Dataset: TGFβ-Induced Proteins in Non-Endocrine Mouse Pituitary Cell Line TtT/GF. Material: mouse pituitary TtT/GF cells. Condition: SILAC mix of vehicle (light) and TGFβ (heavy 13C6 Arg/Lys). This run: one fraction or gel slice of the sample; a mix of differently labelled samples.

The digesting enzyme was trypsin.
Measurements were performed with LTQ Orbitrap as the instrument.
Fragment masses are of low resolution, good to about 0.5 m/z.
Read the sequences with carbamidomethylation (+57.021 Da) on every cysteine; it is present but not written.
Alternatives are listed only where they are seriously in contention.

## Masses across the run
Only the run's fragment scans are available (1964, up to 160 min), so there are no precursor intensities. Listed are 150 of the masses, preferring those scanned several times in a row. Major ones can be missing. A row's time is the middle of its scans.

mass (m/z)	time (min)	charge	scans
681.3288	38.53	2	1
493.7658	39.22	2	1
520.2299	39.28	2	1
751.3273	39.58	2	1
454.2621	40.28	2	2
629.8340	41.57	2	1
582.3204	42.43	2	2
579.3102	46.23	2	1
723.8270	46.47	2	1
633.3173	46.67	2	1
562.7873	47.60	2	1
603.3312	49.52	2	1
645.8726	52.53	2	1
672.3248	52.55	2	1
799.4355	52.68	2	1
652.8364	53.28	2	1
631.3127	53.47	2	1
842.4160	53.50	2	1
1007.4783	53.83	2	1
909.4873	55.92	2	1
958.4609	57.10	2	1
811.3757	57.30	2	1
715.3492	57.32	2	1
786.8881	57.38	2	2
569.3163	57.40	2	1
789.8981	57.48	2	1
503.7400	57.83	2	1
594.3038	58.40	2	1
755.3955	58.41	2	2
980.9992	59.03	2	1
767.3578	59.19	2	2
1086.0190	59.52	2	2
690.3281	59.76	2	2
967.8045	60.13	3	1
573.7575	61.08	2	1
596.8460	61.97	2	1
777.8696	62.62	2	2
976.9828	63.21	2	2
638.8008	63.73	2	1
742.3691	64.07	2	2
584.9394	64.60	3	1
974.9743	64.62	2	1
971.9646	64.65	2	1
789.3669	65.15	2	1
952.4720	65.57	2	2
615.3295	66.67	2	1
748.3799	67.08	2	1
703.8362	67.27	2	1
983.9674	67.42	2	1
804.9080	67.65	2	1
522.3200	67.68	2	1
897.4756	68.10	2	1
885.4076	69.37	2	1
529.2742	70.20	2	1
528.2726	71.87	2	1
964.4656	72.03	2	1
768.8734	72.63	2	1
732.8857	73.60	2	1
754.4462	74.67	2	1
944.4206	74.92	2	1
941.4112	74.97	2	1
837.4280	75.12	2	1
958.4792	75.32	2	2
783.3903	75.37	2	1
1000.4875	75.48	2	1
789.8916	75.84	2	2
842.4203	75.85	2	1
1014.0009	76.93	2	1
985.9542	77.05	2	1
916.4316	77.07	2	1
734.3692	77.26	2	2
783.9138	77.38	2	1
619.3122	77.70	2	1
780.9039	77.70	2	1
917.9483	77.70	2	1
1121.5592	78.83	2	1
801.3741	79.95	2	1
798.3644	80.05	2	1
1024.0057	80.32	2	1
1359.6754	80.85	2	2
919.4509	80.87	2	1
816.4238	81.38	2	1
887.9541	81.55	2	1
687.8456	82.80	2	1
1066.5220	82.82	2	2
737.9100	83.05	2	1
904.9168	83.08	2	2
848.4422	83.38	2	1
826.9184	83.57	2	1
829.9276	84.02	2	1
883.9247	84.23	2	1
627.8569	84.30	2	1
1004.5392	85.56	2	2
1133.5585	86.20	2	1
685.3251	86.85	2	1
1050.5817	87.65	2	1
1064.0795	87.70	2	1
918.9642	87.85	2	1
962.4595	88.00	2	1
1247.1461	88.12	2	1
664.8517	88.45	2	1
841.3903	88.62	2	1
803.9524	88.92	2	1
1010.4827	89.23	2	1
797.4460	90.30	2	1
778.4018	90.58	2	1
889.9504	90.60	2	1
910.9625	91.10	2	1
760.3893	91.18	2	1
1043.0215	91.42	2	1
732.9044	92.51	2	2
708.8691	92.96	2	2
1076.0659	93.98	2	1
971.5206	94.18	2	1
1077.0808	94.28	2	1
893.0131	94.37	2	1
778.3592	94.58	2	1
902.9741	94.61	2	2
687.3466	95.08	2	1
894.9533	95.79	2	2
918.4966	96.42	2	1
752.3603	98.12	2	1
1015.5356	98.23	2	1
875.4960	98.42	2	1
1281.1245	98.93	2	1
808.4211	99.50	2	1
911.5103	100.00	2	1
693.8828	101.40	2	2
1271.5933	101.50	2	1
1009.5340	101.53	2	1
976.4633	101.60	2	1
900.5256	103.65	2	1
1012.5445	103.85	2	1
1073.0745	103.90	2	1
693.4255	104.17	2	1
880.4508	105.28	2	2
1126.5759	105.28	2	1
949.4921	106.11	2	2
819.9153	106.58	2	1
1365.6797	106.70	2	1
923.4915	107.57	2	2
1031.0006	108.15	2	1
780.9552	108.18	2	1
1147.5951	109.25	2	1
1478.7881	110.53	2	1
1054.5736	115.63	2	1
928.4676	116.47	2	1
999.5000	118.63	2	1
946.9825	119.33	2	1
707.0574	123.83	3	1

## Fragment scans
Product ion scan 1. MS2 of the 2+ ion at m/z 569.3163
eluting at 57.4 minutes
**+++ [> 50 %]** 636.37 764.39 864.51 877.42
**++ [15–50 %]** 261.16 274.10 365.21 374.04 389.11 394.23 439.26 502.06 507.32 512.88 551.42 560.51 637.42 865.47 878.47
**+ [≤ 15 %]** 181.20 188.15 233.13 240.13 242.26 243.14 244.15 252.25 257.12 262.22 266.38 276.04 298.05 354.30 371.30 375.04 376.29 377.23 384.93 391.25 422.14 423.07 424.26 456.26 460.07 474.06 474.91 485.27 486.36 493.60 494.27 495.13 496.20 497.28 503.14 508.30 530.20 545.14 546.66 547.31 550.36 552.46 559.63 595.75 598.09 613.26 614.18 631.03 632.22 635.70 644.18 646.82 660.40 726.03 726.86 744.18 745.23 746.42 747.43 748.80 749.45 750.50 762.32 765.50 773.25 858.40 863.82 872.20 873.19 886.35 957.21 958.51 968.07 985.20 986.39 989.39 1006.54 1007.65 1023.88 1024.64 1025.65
Rank 1: MELQEIQLK(+6.02) (50%) or MEIQEIQLK(+6.02) (50%)
Fragment matches for the leading candidate: 233.13: a2+, 243.14: b2-H2O+, 261.16: b2+, 374.04: b3+, 375.04: b3+ M+1, 394.23: y3+, 439.26: y7++, 502.06: b4+, 503.14: b4+ M+1, 507.32: y4+, 508.30: y4+ M+1, 560.51: parent-H2O++, 613.26: b5-H2O+, 631.03: b5+, 632.22: b5+ M+1, 636.37: y5+, 637.42: y5+ M+1, 744.18: b6+, 745.23: b6+ M+1, 764.39: y6+, 765.50: y6+ M+1, 877.42: y7+, 878.47: y7+ M+1, 985.20: b8+, 986.39: b8+ M+1, 1006.54: y8+, 1007.65: y8+ M+1

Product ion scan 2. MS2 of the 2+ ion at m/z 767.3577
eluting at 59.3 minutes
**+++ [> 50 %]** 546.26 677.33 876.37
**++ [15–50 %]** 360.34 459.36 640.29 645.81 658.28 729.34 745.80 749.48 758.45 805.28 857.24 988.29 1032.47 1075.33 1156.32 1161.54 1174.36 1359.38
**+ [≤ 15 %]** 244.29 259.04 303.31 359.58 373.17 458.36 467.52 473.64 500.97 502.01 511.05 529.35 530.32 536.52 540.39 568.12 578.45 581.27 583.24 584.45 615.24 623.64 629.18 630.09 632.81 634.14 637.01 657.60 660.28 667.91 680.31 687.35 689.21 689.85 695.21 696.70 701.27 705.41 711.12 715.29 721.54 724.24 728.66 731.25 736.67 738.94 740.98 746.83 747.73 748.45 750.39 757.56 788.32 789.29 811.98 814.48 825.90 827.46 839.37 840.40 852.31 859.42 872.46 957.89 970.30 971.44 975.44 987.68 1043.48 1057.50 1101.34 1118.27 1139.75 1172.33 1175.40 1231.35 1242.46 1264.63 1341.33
Rank 1: GWEEGVAQMSVGQR (99%)
Fragment matches: 303.31: y2+, 360.34: y3+, 373.17: b3+, 459.36: y4+, 502.01: b4+, 546.26: y5+, 640.29: b6-H2O+, 645.81: y12++, 658.28: b6+, 660.28: y6-NH3+, 677.33: y6+, 711.12: b7-H2O+, 729.34: b7+, 758.45: parent-H2O++, 788.32: y7-NH3+, 805.28: y7+, 839.37: b8-H2O+, 857.24: b8+, 859.42: y8-NH3+, 876.37: y8+, 970.30: b9-H2O+, 975.44: y9+, 988.29: b9+, 1032.47: y10+, 1057.50: b10-H2O+, 1075.33: b10+, 1156.32: b11-H2O+, 1161.54: y11+, 1174.36: b11+, 1175.40: b11+ M+1, 1231.35: b12+, 1359.38: b13+

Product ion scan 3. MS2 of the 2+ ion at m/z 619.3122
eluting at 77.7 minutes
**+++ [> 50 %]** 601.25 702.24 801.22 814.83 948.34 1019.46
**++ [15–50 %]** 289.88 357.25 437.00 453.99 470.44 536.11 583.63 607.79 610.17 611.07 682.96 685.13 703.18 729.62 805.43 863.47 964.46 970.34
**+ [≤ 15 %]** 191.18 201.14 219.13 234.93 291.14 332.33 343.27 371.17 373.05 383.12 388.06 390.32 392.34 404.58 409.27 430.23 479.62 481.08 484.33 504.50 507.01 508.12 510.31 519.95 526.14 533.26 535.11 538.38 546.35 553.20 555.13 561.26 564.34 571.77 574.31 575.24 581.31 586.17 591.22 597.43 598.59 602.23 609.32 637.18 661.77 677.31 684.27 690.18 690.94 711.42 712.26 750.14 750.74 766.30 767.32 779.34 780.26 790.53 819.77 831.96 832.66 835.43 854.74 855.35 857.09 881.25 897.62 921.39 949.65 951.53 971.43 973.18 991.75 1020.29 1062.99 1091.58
Rank 1: AFAFVTFADDK(+6.02) (99%)
Fragment matches: 219.13: b2+, 289.88: b3+, 383.12: y3+, 437.00: b4+, 453.99: y4+, 536.11: b5+, 583.63: y10++, 601.25: y5+, 602.23: y5+ M+1, 610.17: parent-H2O++, 637.18: b6+, 684.27: y6-H2O+, 685.13: y6-NH3+, 702.24: y6+, 703.18: y6+ M+1, 766.30: b7-H2O+, 801.22: y7+, 855.35: b8+, 948.34: y8+, 970.34: b9+, 971.43: b9+ M+1, 1019.46: y9+, 1020.29: y9+ M+1

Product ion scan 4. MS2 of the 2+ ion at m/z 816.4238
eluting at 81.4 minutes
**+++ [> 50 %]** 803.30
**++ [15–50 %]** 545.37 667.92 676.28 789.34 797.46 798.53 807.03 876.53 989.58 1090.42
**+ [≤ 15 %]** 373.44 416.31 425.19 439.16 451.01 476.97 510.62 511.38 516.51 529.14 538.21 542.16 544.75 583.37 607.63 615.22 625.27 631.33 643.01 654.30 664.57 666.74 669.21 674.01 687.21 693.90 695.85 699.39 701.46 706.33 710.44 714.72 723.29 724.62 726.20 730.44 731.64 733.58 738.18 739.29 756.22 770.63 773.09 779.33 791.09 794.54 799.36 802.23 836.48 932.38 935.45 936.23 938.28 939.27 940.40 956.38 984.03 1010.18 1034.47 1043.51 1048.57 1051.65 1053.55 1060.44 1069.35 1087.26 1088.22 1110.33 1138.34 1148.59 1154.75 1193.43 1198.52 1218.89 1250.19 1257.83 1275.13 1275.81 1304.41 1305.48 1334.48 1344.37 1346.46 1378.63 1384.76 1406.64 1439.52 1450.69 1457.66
Rank 1: GEVAGQTLSLMEQLR (99%)
Fragment matches: 416.31: y3+, 542.16: b6+, 545.37: y4+, 625.27: b7-H2O+, 676.28: y5+, 738.18: b8-H2O+, 789.34: y6+, 876.53: y7+, 956.38: b10+, 989.58: y8+, 1069.35: b11-H2O+, 1090.42: y9+, 1198.52: b12-H2O+, 1457.66: b14+

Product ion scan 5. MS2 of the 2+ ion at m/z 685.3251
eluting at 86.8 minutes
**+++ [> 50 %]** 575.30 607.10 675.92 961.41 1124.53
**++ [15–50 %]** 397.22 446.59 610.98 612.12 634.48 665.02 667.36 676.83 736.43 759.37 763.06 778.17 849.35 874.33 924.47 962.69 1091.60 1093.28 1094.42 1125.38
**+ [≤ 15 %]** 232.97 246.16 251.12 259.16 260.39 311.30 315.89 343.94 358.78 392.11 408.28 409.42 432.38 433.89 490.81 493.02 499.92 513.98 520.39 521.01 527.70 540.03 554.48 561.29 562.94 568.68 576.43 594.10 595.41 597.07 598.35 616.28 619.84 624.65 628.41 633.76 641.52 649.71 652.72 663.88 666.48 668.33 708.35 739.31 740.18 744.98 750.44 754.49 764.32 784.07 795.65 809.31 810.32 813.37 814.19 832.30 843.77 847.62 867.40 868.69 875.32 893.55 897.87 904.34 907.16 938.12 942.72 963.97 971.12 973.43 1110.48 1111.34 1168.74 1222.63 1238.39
Rank 1: MNYSDAIEWLK (99%)
Fragment matches: 246.16: b2+, 260.39: y2+, 392.11: b3-NH3+, 562.94: y9++, 575.30: y4+, 576.43: y4+ M+1, 594.10: b5-NH3+, 610.98: b5+ or y10-H2O++, 619.84: y10++, 675.92: parent-H2O++, 759.37: y6+, 778.17: b7-NH3+, 874.33: y7+, 875.32: y7+ M+1, 924.47: b8+, 961.41: y8+, 1110.48: b9+, 1111.34: b9+ M+1, 1124.53: y9+, 1125.38: y9+ M+1, 1238.39: y10+

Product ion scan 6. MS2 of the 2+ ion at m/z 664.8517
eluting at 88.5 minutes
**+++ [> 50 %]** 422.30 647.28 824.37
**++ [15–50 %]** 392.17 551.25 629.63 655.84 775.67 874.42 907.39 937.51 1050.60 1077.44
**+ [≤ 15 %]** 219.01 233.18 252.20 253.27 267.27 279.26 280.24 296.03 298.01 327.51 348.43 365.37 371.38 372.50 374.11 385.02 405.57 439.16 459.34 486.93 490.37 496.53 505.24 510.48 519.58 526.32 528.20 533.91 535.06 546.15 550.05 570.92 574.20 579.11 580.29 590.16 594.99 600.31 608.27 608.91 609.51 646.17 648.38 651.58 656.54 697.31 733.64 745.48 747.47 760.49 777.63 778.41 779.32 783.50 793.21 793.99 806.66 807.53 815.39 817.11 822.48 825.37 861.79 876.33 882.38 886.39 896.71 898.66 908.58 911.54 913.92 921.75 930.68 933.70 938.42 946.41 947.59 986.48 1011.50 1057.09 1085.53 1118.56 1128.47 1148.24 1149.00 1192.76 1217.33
Rank 1: YDLLCLEGLAR(+6.02) (99%)
Fragment matches: 252.20: y2+, 279.26: b2+, 365.37: y3+, 374.11: b3-H2O+, 392.17: b3+, 422.30: y4+, 505.24: b4+, 551.25: y5+, 647.28: b5-H2O+, 648.38: b5-H2O+ M+1, 655.84: parent-H2O++, 778.41: b6+, 824.37: y7+, 825.37: y7+ M+1, 907.39: b7+, 908.58: b7+ M+1, 937.51: y8+, 938.42: y8+ M+1, 946.41: b8-H2O+, 1050.60: y9+, 1077.44: b9+

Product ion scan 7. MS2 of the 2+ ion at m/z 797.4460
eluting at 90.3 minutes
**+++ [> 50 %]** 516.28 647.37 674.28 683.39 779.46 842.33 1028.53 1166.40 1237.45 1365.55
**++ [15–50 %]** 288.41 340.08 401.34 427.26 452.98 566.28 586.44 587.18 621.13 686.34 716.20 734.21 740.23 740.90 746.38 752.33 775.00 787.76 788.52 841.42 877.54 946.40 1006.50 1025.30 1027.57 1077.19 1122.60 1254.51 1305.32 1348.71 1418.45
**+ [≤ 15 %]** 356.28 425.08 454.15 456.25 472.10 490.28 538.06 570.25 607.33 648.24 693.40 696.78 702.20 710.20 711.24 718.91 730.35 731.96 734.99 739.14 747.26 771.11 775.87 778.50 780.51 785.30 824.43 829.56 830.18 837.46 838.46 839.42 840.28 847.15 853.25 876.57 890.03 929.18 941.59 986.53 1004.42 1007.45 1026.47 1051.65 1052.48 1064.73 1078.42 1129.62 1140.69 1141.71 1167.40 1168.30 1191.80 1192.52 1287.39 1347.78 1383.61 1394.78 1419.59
Rank 1: IPELLSVGVVDSMTK(+6.02) (99%)
Fragment matches: 340.08: b3+, 452.98: b4+, 454.15: b4+ M+1, 472.10: y4+, 566.28: b5+, 570.25: y5-NH3+, 587.18: y5+, 686.34: y6+, 740.90: y14++, 752.33: b7+, 785.30: y7+, 842.33: y8+, 941.59: y9+, 1028.53: y10+, 1122.60: b11+, 1254.51: y12+, 1383.61: y13+

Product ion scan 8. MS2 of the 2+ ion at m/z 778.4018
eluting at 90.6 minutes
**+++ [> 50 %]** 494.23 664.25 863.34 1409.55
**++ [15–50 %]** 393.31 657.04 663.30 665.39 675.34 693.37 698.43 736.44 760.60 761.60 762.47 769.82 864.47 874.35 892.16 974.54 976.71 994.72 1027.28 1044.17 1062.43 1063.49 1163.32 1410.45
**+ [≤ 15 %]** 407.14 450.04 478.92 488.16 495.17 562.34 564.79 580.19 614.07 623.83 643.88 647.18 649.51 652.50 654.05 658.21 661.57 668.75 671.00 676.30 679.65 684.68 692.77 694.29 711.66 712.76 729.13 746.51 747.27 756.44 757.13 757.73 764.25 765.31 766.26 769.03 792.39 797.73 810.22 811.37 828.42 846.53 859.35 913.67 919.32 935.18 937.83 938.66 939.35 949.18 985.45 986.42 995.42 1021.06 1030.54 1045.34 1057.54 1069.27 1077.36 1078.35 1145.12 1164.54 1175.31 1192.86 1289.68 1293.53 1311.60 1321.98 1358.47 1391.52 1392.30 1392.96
Rank 1: SFEDTIAQGITFVK (99%)
Fragment matches: 393.31: y3+, 478.92: b4+, 494.23: y4+, 495.17: y4+ M+1, 580.19: b5+, 647.18: y6-NH3+, 664.25: y6+, 665.39: y6+ M+1, 675.34: b6-H2O+, 676.30: b6-H2O+ M+1, 693.37: b6+, 694.29: b6+ M+1, 764.25: b7+, 792.39: y7+, 863.34: y8+, 864.47: y8+ M+1, 874.35: b8-H2O+, 892.16: b8+, 949.18: b9+, 1062.43: b10+, 1063.49: b10+ M+1, 1077.36: y10+, 1078.35: y10+ M+1, 1163.32: b11+, 1293.53: b12-NH3+, 1391.52: b13-H2O+, 1409.55: b13+, 1410.45: b13+ M+1

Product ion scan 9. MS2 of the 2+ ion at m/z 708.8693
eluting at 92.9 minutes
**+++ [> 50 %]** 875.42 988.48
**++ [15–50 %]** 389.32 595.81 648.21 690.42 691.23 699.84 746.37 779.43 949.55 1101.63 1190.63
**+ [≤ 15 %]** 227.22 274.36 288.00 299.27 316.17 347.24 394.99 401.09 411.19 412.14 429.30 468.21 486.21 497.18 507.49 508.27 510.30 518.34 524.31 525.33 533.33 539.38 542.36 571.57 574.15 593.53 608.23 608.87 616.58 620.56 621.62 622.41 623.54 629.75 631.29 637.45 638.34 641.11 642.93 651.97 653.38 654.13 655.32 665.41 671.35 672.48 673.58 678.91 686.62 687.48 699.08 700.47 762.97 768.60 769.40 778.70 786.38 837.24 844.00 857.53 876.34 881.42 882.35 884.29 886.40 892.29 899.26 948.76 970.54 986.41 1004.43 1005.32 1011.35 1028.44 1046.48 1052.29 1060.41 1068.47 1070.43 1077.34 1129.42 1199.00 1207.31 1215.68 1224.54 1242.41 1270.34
Rank 1: NSNILEDLETLR (99%)
Fragment matches: 316.17: b3+, 389.32: y3+, 411.19: b4-H2O+, 412.14: b4-NH3+, 429.30: b4+, 518.34: y4+, 524.31: b5-H2O+, 525.33: b5-NH3+, 542.36: b5+, 608.23: y10++, 631.29: y5+, 653.38: b6-H2O+, 671.35: b6+, 699.84: parent-H2O++, 746.37: y6+, 786.38: b7+, 857.53: y7-H2O+, 875.42: y7+, 876.34: y7+ M+1, 881.42: b8-H2O+, 882.35: b8-NH3+, 970.54: y8-H2O+, 988.48: y8+, 1011.35: b9-NH3+, 1028.44: b9+, 1101.63: y9+, 1129.42: b10+, 1215.68: y10+, 1224.54: b11-H2O+, 1242.41: b11+

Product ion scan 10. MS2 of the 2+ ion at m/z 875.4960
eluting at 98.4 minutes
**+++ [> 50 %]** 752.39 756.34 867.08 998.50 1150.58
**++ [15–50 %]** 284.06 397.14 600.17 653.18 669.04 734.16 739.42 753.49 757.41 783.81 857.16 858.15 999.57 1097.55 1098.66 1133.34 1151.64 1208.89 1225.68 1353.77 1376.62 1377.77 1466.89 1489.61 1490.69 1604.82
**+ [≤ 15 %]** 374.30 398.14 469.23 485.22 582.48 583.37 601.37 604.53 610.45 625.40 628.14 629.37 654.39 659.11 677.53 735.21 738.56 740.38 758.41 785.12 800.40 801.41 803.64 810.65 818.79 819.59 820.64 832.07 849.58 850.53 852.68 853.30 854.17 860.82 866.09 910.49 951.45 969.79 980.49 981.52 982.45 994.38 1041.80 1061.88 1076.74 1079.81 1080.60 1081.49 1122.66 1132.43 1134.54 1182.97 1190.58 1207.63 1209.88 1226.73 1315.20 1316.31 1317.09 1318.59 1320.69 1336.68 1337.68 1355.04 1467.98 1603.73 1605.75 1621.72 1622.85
Rank 1: (+42.01)-AAVLQQVLERPELNK (99%)
Fragment matches: 284.06: b3+, 374.30: y3+, 397.14: b4+, 398.14: b4+ M+1, 485.22: y4-H2O+, 600.17: y5+, 601.37: y5+ M+1, 625.40: a6+, 653.18: b6+, 677.53: y11++, 734.16: y12++ or b7-H2O+, 739.42: y6-NH3+, 752.39: b7+, 753.49: b7+ M+1, 756.34: y6+, 757.41: y6+ M+1, 980.49: y8-H2O+, 981.52: y8-NH3+, 982.45: y8-NH3+ M+1, 994.38: b9+, 998.50: y8+, 999.57: y8+ M+1, 1080.60: y9-NH3+, 1081.49: y9-NH3+ M+1, 1097.55: y9+, 1098.66: y9+ M+1, 1122.66: a10+, 1132.43: b10-H2O+, 1150.58: b10+, 1151.64: b10+ M+1, 1207.63: y10-H2O+, 1225.68: y10+, 1226.73: y10+ M+1, 1336.68: y11-NH3+, 1353.77: y11+, 1376.62: b12+, 1377.77: b12+ M+1, 1466.89: y12+, 1467.98: y12+ M+1, 1489.61: b13+, 1603.73: b14+

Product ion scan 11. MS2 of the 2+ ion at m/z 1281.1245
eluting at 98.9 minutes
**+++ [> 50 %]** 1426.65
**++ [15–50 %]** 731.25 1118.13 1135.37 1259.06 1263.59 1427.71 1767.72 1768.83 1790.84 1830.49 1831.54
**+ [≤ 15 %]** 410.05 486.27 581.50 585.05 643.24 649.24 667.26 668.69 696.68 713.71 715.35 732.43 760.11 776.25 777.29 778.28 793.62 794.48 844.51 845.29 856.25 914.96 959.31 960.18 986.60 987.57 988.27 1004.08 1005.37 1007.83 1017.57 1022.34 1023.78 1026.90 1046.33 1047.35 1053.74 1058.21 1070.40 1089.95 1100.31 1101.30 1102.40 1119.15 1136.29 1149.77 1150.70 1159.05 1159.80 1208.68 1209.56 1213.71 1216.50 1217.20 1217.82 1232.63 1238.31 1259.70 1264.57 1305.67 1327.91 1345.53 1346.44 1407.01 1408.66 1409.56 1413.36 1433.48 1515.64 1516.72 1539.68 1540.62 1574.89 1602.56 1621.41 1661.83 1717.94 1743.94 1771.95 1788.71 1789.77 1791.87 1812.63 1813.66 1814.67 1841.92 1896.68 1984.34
Rank 1: VYCENQPMLPIGLSDIPGEAMVK (99%)
Fragment matches: 649.24: b5-NH3+, 731.25: y7+, 732.43: y7+ M+1, 776.25: b6-H2O+, 777.29: b6-NH3+, 778.28: b6-NH3+ M+1, 844.51: y8+, 959.31: y9+, 960.18: y9+ M+1, 1005.37: y19++ or b8-NH3+, 1022.34: b8+, 1046.33: y10+, 1047.35: y10+ M+1, 1135.37: b9+, 1136.29: b9+ M+1, 1216.50: y12+, 1345.53: b11+, 1346.44: b11+ M+1, 1408.66: y14-H2O+, 1426.65: y14+, 1427.71: y14+ M+1, 1515.64: b13+, 1516.72: b13+ M+1, 1539.68: y15+, 1540.62: y15+ M+1, 1602.56: b14+, 1767.72: y17+, 1768.83: y17+ M+1, 1813.66: b16-NH3+, 1814.67: b16-NH3+ M+1

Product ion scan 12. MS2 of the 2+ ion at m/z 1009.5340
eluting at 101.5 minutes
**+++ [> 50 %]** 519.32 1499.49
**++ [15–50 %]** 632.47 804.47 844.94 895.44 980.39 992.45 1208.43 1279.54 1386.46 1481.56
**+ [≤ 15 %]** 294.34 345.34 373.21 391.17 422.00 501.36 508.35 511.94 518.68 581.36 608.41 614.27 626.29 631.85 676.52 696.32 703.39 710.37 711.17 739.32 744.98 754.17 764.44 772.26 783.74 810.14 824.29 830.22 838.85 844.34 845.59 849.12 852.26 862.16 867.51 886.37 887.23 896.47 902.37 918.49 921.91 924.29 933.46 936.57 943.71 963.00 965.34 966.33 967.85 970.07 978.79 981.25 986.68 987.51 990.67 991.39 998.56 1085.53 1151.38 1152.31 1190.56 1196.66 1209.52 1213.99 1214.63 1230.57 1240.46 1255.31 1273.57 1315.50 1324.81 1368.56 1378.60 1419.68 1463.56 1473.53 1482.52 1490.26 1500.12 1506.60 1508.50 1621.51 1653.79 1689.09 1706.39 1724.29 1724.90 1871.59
Rank 1: IIGLDQVAGMSETALPGAFK (99%)
Fragment matches: 422.00: y4+, 519.32: y5+, 614.27: y6-H2O+, 632.47: y6+, 703.39: y7+, 739.32: b7+, 804.47: y8+, 810.14: b8+, 867.51: b9+, 933.46: y9+, 980.39: b10-H2O+, 981.25: b10-H2O+ M+1, 998.56: b10+, 1085.53: b11+, 1151.38: y11+, 1152.31: y11+ M+1, 1190.56: y12-H2O+, 1208.43: y12+, 1209.52: y12+ M+1, 1214.63: b12+, 1279.54: y13+, 1315.50: b13+, 1368.56: b14-H2O+, 1378.60: y14+, 1386.46: b14+, 1481.56: b15-H2O+, 1499.49: b15+, 1506.60: y15+, 1653.79: b17+, 1724.90: b18+

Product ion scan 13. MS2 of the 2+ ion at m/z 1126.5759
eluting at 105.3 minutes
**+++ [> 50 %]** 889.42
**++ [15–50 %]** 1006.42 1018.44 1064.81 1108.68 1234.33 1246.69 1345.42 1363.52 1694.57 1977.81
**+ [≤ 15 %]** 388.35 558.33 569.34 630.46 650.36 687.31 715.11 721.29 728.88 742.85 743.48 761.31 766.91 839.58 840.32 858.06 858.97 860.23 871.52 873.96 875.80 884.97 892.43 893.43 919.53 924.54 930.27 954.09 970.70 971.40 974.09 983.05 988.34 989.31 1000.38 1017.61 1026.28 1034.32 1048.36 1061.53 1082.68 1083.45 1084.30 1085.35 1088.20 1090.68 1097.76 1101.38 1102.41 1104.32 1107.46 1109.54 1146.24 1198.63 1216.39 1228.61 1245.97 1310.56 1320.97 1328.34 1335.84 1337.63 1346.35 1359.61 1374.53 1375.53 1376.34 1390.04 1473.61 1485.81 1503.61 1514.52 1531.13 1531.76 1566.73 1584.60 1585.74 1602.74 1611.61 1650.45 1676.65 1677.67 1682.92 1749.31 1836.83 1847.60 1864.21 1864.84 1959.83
Rank 1: SLSQSFENLLDEPAYGLIQK (99%)
Fragment matches: 558.33: y5+, 650.36: b6+, 721.29: y6+, 761.31: b7-H2O+, 889.42: y8+, 988.34: b9-H2O+, 1000.38: y9-H2O+, 1006.42: b9+, 1017.61: y18-H2O++, 1018.44: y9+, 1026.28: y18++, 1083.45: y19++, 1101.38: b10-H2O+, 1216.39: b11-H2O+, 1228.61: y11-H2O+, 1234.33: b11+, 1246.69: y11+, 1345.42: b12-H2O+, 1346.35: b12-H2O+ M+1, 1359.61: y12+, 1363.52: b12+, 1473.61: y13+, 1503.61: a14+, 1514.52: b14-NH3+, 1531.76: b14+, 1602.74: y14+, 1676.65: b15-H2O+, 1694.57: b15+, 1864.84: b17+, 1959.83: b18-H2O+, 1977.81: b18+

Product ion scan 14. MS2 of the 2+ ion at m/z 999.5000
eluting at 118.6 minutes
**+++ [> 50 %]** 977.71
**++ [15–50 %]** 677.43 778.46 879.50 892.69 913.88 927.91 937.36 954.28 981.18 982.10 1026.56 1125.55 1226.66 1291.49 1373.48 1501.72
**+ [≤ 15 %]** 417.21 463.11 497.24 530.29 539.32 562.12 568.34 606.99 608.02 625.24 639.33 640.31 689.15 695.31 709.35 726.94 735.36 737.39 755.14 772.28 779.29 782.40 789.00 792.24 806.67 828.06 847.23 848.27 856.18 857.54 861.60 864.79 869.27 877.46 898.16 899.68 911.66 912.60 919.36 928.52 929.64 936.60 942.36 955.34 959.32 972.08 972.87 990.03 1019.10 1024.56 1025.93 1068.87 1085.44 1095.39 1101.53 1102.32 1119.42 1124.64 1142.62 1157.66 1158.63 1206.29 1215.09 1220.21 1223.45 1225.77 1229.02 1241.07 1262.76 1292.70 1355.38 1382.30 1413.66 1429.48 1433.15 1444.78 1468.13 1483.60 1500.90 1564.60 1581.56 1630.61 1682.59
Rank 1: NGPVEGAFTVFSDFLTYK(+6.02) (99%)
Fragment matches: 417.21: y3+, 497.24: b5+, 530.29: y4+, 625.24: b7+, 677.43: y5+, 755.14: b8-NH3+, 772.28: b8+, 792.24: y6+, 879.50: y7+, 913.88: y16++, 954.28: b10-H2O+, 955.34: b10-H2O+ M+1, 1026.56: y8+, 1101.53: b11-H2O+, 1119.42: b11+, 1125.55: y9+, 1226.66: y10+, 1373.48: y11+, 1444.78: y12+, 1501.72: y13+, 1564.60: b15-NH3+, 1630.61: y14+, 1682.59: b16+

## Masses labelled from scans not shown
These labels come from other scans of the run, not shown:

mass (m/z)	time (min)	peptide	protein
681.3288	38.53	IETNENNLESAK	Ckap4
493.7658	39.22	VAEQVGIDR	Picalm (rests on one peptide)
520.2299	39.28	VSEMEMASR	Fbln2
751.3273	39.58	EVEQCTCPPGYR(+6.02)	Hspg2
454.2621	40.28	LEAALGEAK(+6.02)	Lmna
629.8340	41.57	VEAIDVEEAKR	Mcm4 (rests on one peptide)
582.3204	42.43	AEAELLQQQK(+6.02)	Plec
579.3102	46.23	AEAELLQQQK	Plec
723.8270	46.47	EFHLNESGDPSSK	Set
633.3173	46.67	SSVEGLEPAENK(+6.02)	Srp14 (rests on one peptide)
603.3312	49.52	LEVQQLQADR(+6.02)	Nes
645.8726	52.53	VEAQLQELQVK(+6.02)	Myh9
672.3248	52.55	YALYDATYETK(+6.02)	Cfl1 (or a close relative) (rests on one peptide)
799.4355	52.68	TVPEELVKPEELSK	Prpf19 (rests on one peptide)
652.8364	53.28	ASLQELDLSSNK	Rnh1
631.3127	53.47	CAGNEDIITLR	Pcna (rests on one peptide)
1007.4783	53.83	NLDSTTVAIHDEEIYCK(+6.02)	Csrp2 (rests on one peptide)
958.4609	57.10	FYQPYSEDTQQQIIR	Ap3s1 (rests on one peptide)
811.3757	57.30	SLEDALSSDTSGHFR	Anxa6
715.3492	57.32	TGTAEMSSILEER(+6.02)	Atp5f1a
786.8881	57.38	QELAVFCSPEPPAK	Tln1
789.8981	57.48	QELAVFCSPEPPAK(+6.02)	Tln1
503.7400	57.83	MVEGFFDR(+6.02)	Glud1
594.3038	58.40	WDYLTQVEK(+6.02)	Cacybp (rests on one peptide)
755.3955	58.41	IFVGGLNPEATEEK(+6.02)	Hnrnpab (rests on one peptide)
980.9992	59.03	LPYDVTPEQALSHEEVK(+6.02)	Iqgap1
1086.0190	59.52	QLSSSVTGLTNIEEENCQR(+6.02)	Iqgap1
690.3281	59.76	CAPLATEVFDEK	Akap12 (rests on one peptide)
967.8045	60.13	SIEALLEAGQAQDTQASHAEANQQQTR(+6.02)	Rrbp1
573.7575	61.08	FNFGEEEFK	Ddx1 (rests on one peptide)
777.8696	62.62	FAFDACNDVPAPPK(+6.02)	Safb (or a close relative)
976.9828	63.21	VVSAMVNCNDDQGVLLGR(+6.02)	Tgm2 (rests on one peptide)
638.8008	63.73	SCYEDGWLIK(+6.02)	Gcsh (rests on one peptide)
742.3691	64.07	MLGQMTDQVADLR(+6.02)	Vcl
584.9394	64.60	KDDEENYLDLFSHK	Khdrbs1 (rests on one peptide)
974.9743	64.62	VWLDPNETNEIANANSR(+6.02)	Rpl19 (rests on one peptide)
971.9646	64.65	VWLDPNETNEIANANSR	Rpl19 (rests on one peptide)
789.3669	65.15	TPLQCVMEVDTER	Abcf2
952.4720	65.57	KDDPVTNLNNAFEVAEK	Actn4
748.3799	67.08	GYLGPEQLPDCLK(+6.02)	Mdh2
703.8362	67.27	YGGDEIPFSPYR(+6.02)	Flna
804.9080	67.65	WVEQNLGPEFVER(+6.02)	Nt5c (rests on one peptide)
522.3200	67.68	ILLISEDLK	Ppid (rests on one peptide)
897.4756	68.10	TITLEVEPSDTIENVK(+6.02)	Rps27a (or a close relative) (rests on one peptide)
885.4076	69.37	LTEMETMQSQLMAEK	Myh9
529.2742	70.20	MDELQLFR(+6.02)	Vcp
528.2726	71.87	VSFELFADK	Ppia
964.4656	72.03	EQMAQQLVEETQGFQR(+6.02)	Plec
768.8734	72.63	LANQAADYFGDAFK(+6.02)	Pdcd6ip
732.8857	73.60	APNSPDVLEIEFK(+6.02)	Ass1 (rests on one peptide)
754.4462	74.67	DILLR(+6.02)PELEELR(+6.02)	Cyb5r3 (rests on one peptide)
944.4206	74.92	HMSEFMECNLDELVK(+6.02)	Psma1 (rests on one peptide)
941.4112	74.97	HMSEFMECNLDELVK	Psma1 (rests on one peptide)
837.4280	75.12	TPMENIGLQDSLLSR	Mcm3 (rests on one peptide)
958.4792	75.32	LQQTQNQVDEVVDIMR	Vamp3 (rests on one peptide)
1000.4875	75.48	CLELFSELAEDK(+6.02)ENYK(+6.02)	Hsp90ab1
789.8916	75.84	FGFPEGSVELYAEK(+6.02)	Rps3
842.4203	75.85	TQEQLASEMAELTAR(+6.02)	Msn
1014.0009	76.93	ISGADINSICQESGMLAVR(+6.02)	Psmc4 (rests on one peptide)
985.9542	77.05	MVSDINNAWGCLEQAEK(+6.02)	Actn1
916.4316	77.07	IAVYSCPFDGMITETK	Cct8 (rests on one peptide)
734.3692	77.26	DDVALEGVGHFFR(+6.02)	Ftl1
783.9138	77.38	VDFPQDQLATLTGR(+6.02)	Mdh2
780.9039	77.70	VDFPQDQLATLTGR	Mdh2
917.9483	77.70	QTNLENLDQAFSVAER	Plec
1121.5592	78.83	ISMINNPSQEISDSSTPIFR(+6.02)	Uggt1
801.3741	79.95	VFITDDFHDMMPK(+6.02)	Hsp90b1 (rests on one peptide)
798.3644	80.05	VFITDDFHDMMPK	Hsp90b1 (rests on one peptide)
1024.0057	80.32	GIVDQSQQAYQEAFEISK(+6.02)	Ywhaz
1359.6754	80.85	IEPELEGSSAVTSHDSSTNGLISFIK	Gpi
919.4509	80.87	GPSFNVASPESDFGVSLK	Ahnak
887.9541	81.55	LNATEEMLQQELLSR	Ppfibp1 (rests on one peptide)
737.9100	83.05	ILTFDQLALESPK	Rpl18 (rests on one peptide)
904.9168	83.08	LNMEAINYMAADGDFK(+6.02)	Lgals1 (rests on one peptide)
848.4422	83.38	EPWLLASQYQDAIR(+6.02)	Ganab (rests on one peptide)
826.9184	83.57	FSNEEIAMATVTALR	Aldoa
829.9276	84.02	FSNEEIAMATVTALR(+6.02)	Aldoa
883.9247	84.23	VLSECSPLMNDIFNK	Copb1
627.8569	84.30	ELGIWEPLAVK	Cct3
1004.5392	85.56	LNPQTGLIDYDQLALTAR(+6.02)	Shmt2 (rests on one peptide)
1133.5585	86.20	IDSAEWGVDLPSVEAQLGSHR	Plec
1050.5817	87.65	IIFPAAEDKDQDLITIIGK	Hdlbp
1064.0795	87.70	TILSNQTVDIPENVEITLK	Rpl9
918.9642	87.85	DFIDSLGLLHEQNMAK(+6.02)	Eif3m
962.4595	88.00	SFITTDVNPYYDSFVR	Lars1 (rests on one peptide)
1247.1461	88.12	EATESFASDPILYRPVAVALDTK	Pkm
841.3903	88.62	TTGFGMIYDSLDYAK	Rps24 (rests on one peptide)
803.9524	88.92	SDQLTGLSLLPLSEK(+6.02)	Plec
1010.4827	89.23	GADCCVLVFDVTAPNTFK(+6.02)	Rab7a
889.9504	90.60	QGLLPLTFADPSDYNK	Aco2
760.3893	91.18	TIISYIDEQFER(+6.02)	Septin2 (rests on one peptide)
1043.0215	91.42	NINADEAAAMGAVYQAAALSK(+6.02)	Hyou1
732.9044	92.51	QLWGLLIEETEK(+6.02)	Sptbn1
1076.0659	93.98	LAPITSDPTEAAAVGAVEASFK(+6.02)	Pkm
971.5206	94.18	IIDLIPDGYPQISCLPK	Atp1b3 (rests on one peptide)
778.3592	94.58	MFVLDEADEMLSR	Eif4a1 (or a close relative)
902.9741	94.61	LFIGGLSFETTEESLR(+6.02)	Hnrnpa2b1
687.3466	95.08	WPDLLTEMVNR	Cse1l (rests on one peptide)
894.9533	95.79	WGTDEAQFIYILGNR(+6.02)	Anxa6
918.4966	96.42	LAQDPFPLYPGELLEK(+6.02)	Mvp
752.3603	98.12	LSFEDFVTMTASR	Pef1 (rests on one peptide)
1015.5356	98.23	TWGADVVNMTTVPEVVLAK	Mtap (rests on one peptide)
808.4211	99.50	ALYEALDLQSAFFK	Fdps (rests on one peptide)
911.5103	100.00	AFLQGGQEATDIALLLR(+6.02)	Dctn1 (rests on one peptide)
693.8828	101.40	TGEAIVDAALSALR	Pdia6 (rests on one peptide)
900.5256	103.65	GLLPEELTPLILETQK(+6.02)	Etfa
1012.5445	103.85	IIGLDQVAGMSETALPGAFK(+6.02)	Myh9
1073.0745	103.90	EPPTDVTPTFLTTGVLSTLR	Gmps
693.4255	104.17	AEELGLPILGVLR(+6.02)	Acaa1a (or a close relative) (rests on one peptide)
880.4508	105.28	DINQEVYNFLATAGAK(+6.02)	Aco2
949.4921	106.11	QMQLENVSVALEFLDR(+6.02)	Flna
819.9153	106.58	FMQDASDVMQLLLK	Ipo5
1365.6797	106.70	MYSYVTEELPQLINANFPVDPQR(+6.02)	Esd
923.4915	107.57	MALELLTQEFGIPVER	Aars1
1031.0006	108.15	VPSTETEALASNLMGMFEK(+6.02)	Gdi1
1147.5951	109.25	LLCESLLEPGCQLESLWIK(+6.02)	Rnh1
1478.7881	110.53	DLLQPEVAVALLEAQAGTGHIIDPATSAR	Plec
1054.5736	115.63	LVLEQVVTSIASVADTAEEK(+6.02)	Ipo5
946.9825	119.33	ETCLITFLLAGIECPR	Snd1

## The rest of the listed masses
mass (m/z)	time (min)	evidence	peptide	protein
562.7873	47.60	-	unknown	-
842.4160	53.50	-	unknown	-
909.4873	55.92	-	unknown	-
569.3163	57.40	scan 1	MELQEIQLK(+6.02) (I or L uncertain)	Tpm1 (or a close relative)
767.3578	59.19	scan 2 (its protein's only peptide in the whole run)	GWEEGVAQMSVGQR	Fkbp1a (rests on one peptide)
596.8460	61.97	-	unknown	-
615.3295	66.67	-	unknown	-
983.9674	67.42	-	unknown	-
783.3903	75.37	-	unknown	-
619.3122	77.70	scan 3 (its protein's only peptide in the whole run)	AFAFVTFADDK(+6.02)	Tardbp (rests on one peptide)
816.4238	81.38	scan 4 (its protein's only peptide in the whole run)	GEVAGQTLSLMEQLR	Qars1 (rests on one peptide)
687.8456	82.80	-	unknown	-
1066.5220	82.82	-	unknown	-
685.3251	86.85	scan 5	MNYSDAIEWLK	Nars1
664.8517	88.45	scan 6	YDLLCLEGLAR(+6.02)	Farsb
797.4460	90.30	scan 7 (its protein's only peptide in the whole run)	IPELLSVGVVDSMTK(+6.02)	Serpinb1a (rests on one peptide)
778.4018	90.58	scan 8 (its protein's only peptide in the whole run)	SFEDTIAQGITFVK	Txndc5 (rests on one peptide)
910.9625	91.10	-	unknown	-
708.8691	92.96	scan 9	NSNILEDLETLR	Arcn1
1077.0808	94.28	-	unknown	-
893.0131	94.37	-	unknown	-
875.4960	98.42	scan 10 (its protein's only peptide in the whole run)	(+42.01)-AAVLQQVLERPELNK	Tpr (rests on one peptide)
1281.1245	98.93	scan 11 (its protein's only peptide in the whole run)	VYCENQPMLPIGLSDIPGEAMVK	Csnk2b (rests on one peptide)
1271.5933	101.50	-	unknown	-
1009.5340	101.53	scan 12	IIGLDQVAGMSETALPGAFK	Myh9
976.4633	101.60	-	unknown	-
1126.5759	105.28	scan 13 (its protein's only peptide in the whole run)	SLSQSFENLLDEPAYGLIQK	Tbc1d15 (rests on one peptide)
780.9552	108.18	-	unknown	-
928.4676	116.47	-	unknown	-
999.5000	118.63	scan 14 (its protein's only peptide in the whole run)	NGPVEGAFTVFSDFLTYK(+6.02)	Ctsb (rests on one peptide)
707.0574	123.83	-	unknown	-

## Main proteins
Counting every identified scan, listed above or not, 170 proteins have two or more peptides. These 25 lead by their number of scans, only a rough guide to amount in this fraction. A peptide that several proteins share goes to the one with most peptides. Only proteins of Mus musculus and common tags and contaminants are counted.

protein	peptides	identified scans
Vimentin (Vim, P20152)	9	109
Actin, cytoplasmic 2 (Actg1, P63260) (or a close relative)	4	71
Trypsin (P00761, Sus scrofa), a common contaminant	2	60
Myosin-9 (Myh9, Q8VDD5)	19	41
Annexin A2 (Anxa2, P07356)	2	34
Plectin (Plec, Q9QXS1)	18	33
Alpha-enolase (Eno1, P17182)	2	26
Pyruvate kinase PKM (Pkm, P52480)	8	21
Heat shock cognate 71 kDa protein (Hspa8, P63017)	7	18
Filamin-A (Flna, Q8BTM8)	9	17
Prelamin-A/C (Lmna, P48678)	7	17
AHNAK nucleoprotein (Ahnak, E9Q616)	11	16
Nestin (Nes, Q6P5H2)	8	16
Fibronectin (Fn1, P11276)	6	16
Transitional endoplasmic reticulum ATPase (Vcp, Q01853)	6	14
Mitochondrial 10-formyltetrahydrofolate dehydrogenase (Aldh1l2, Q8K009)	8	10
Prolyl 4-hydroxylase subunit alpha-1 (P4ha1, Q60715)	7	10
Heat shock protein HSP 90-beta (Hsp90ab1, P11499)	6	10
Alpha-actinin-1 (Actn1, Q7TPR4)	6	10
Alpha-actinin-4 (Actn4, P57780)	6	10
T-complex protein 1 subunit gamma (Cct3, P80318)	5	10
ATP synthase F(1) complex catalytic subunit beta, mitochondrial (Atp5f1b, P56480)	5	10
60 kDa heat shock protein, mitochondrial (Hspd1, P63038)	4	10
Ras GTPase-activating-like protein IQGAP1 (Iqgap1, Q9JKF1)	7	9
Fibulin-2 (Fbln2, P37889)	6	9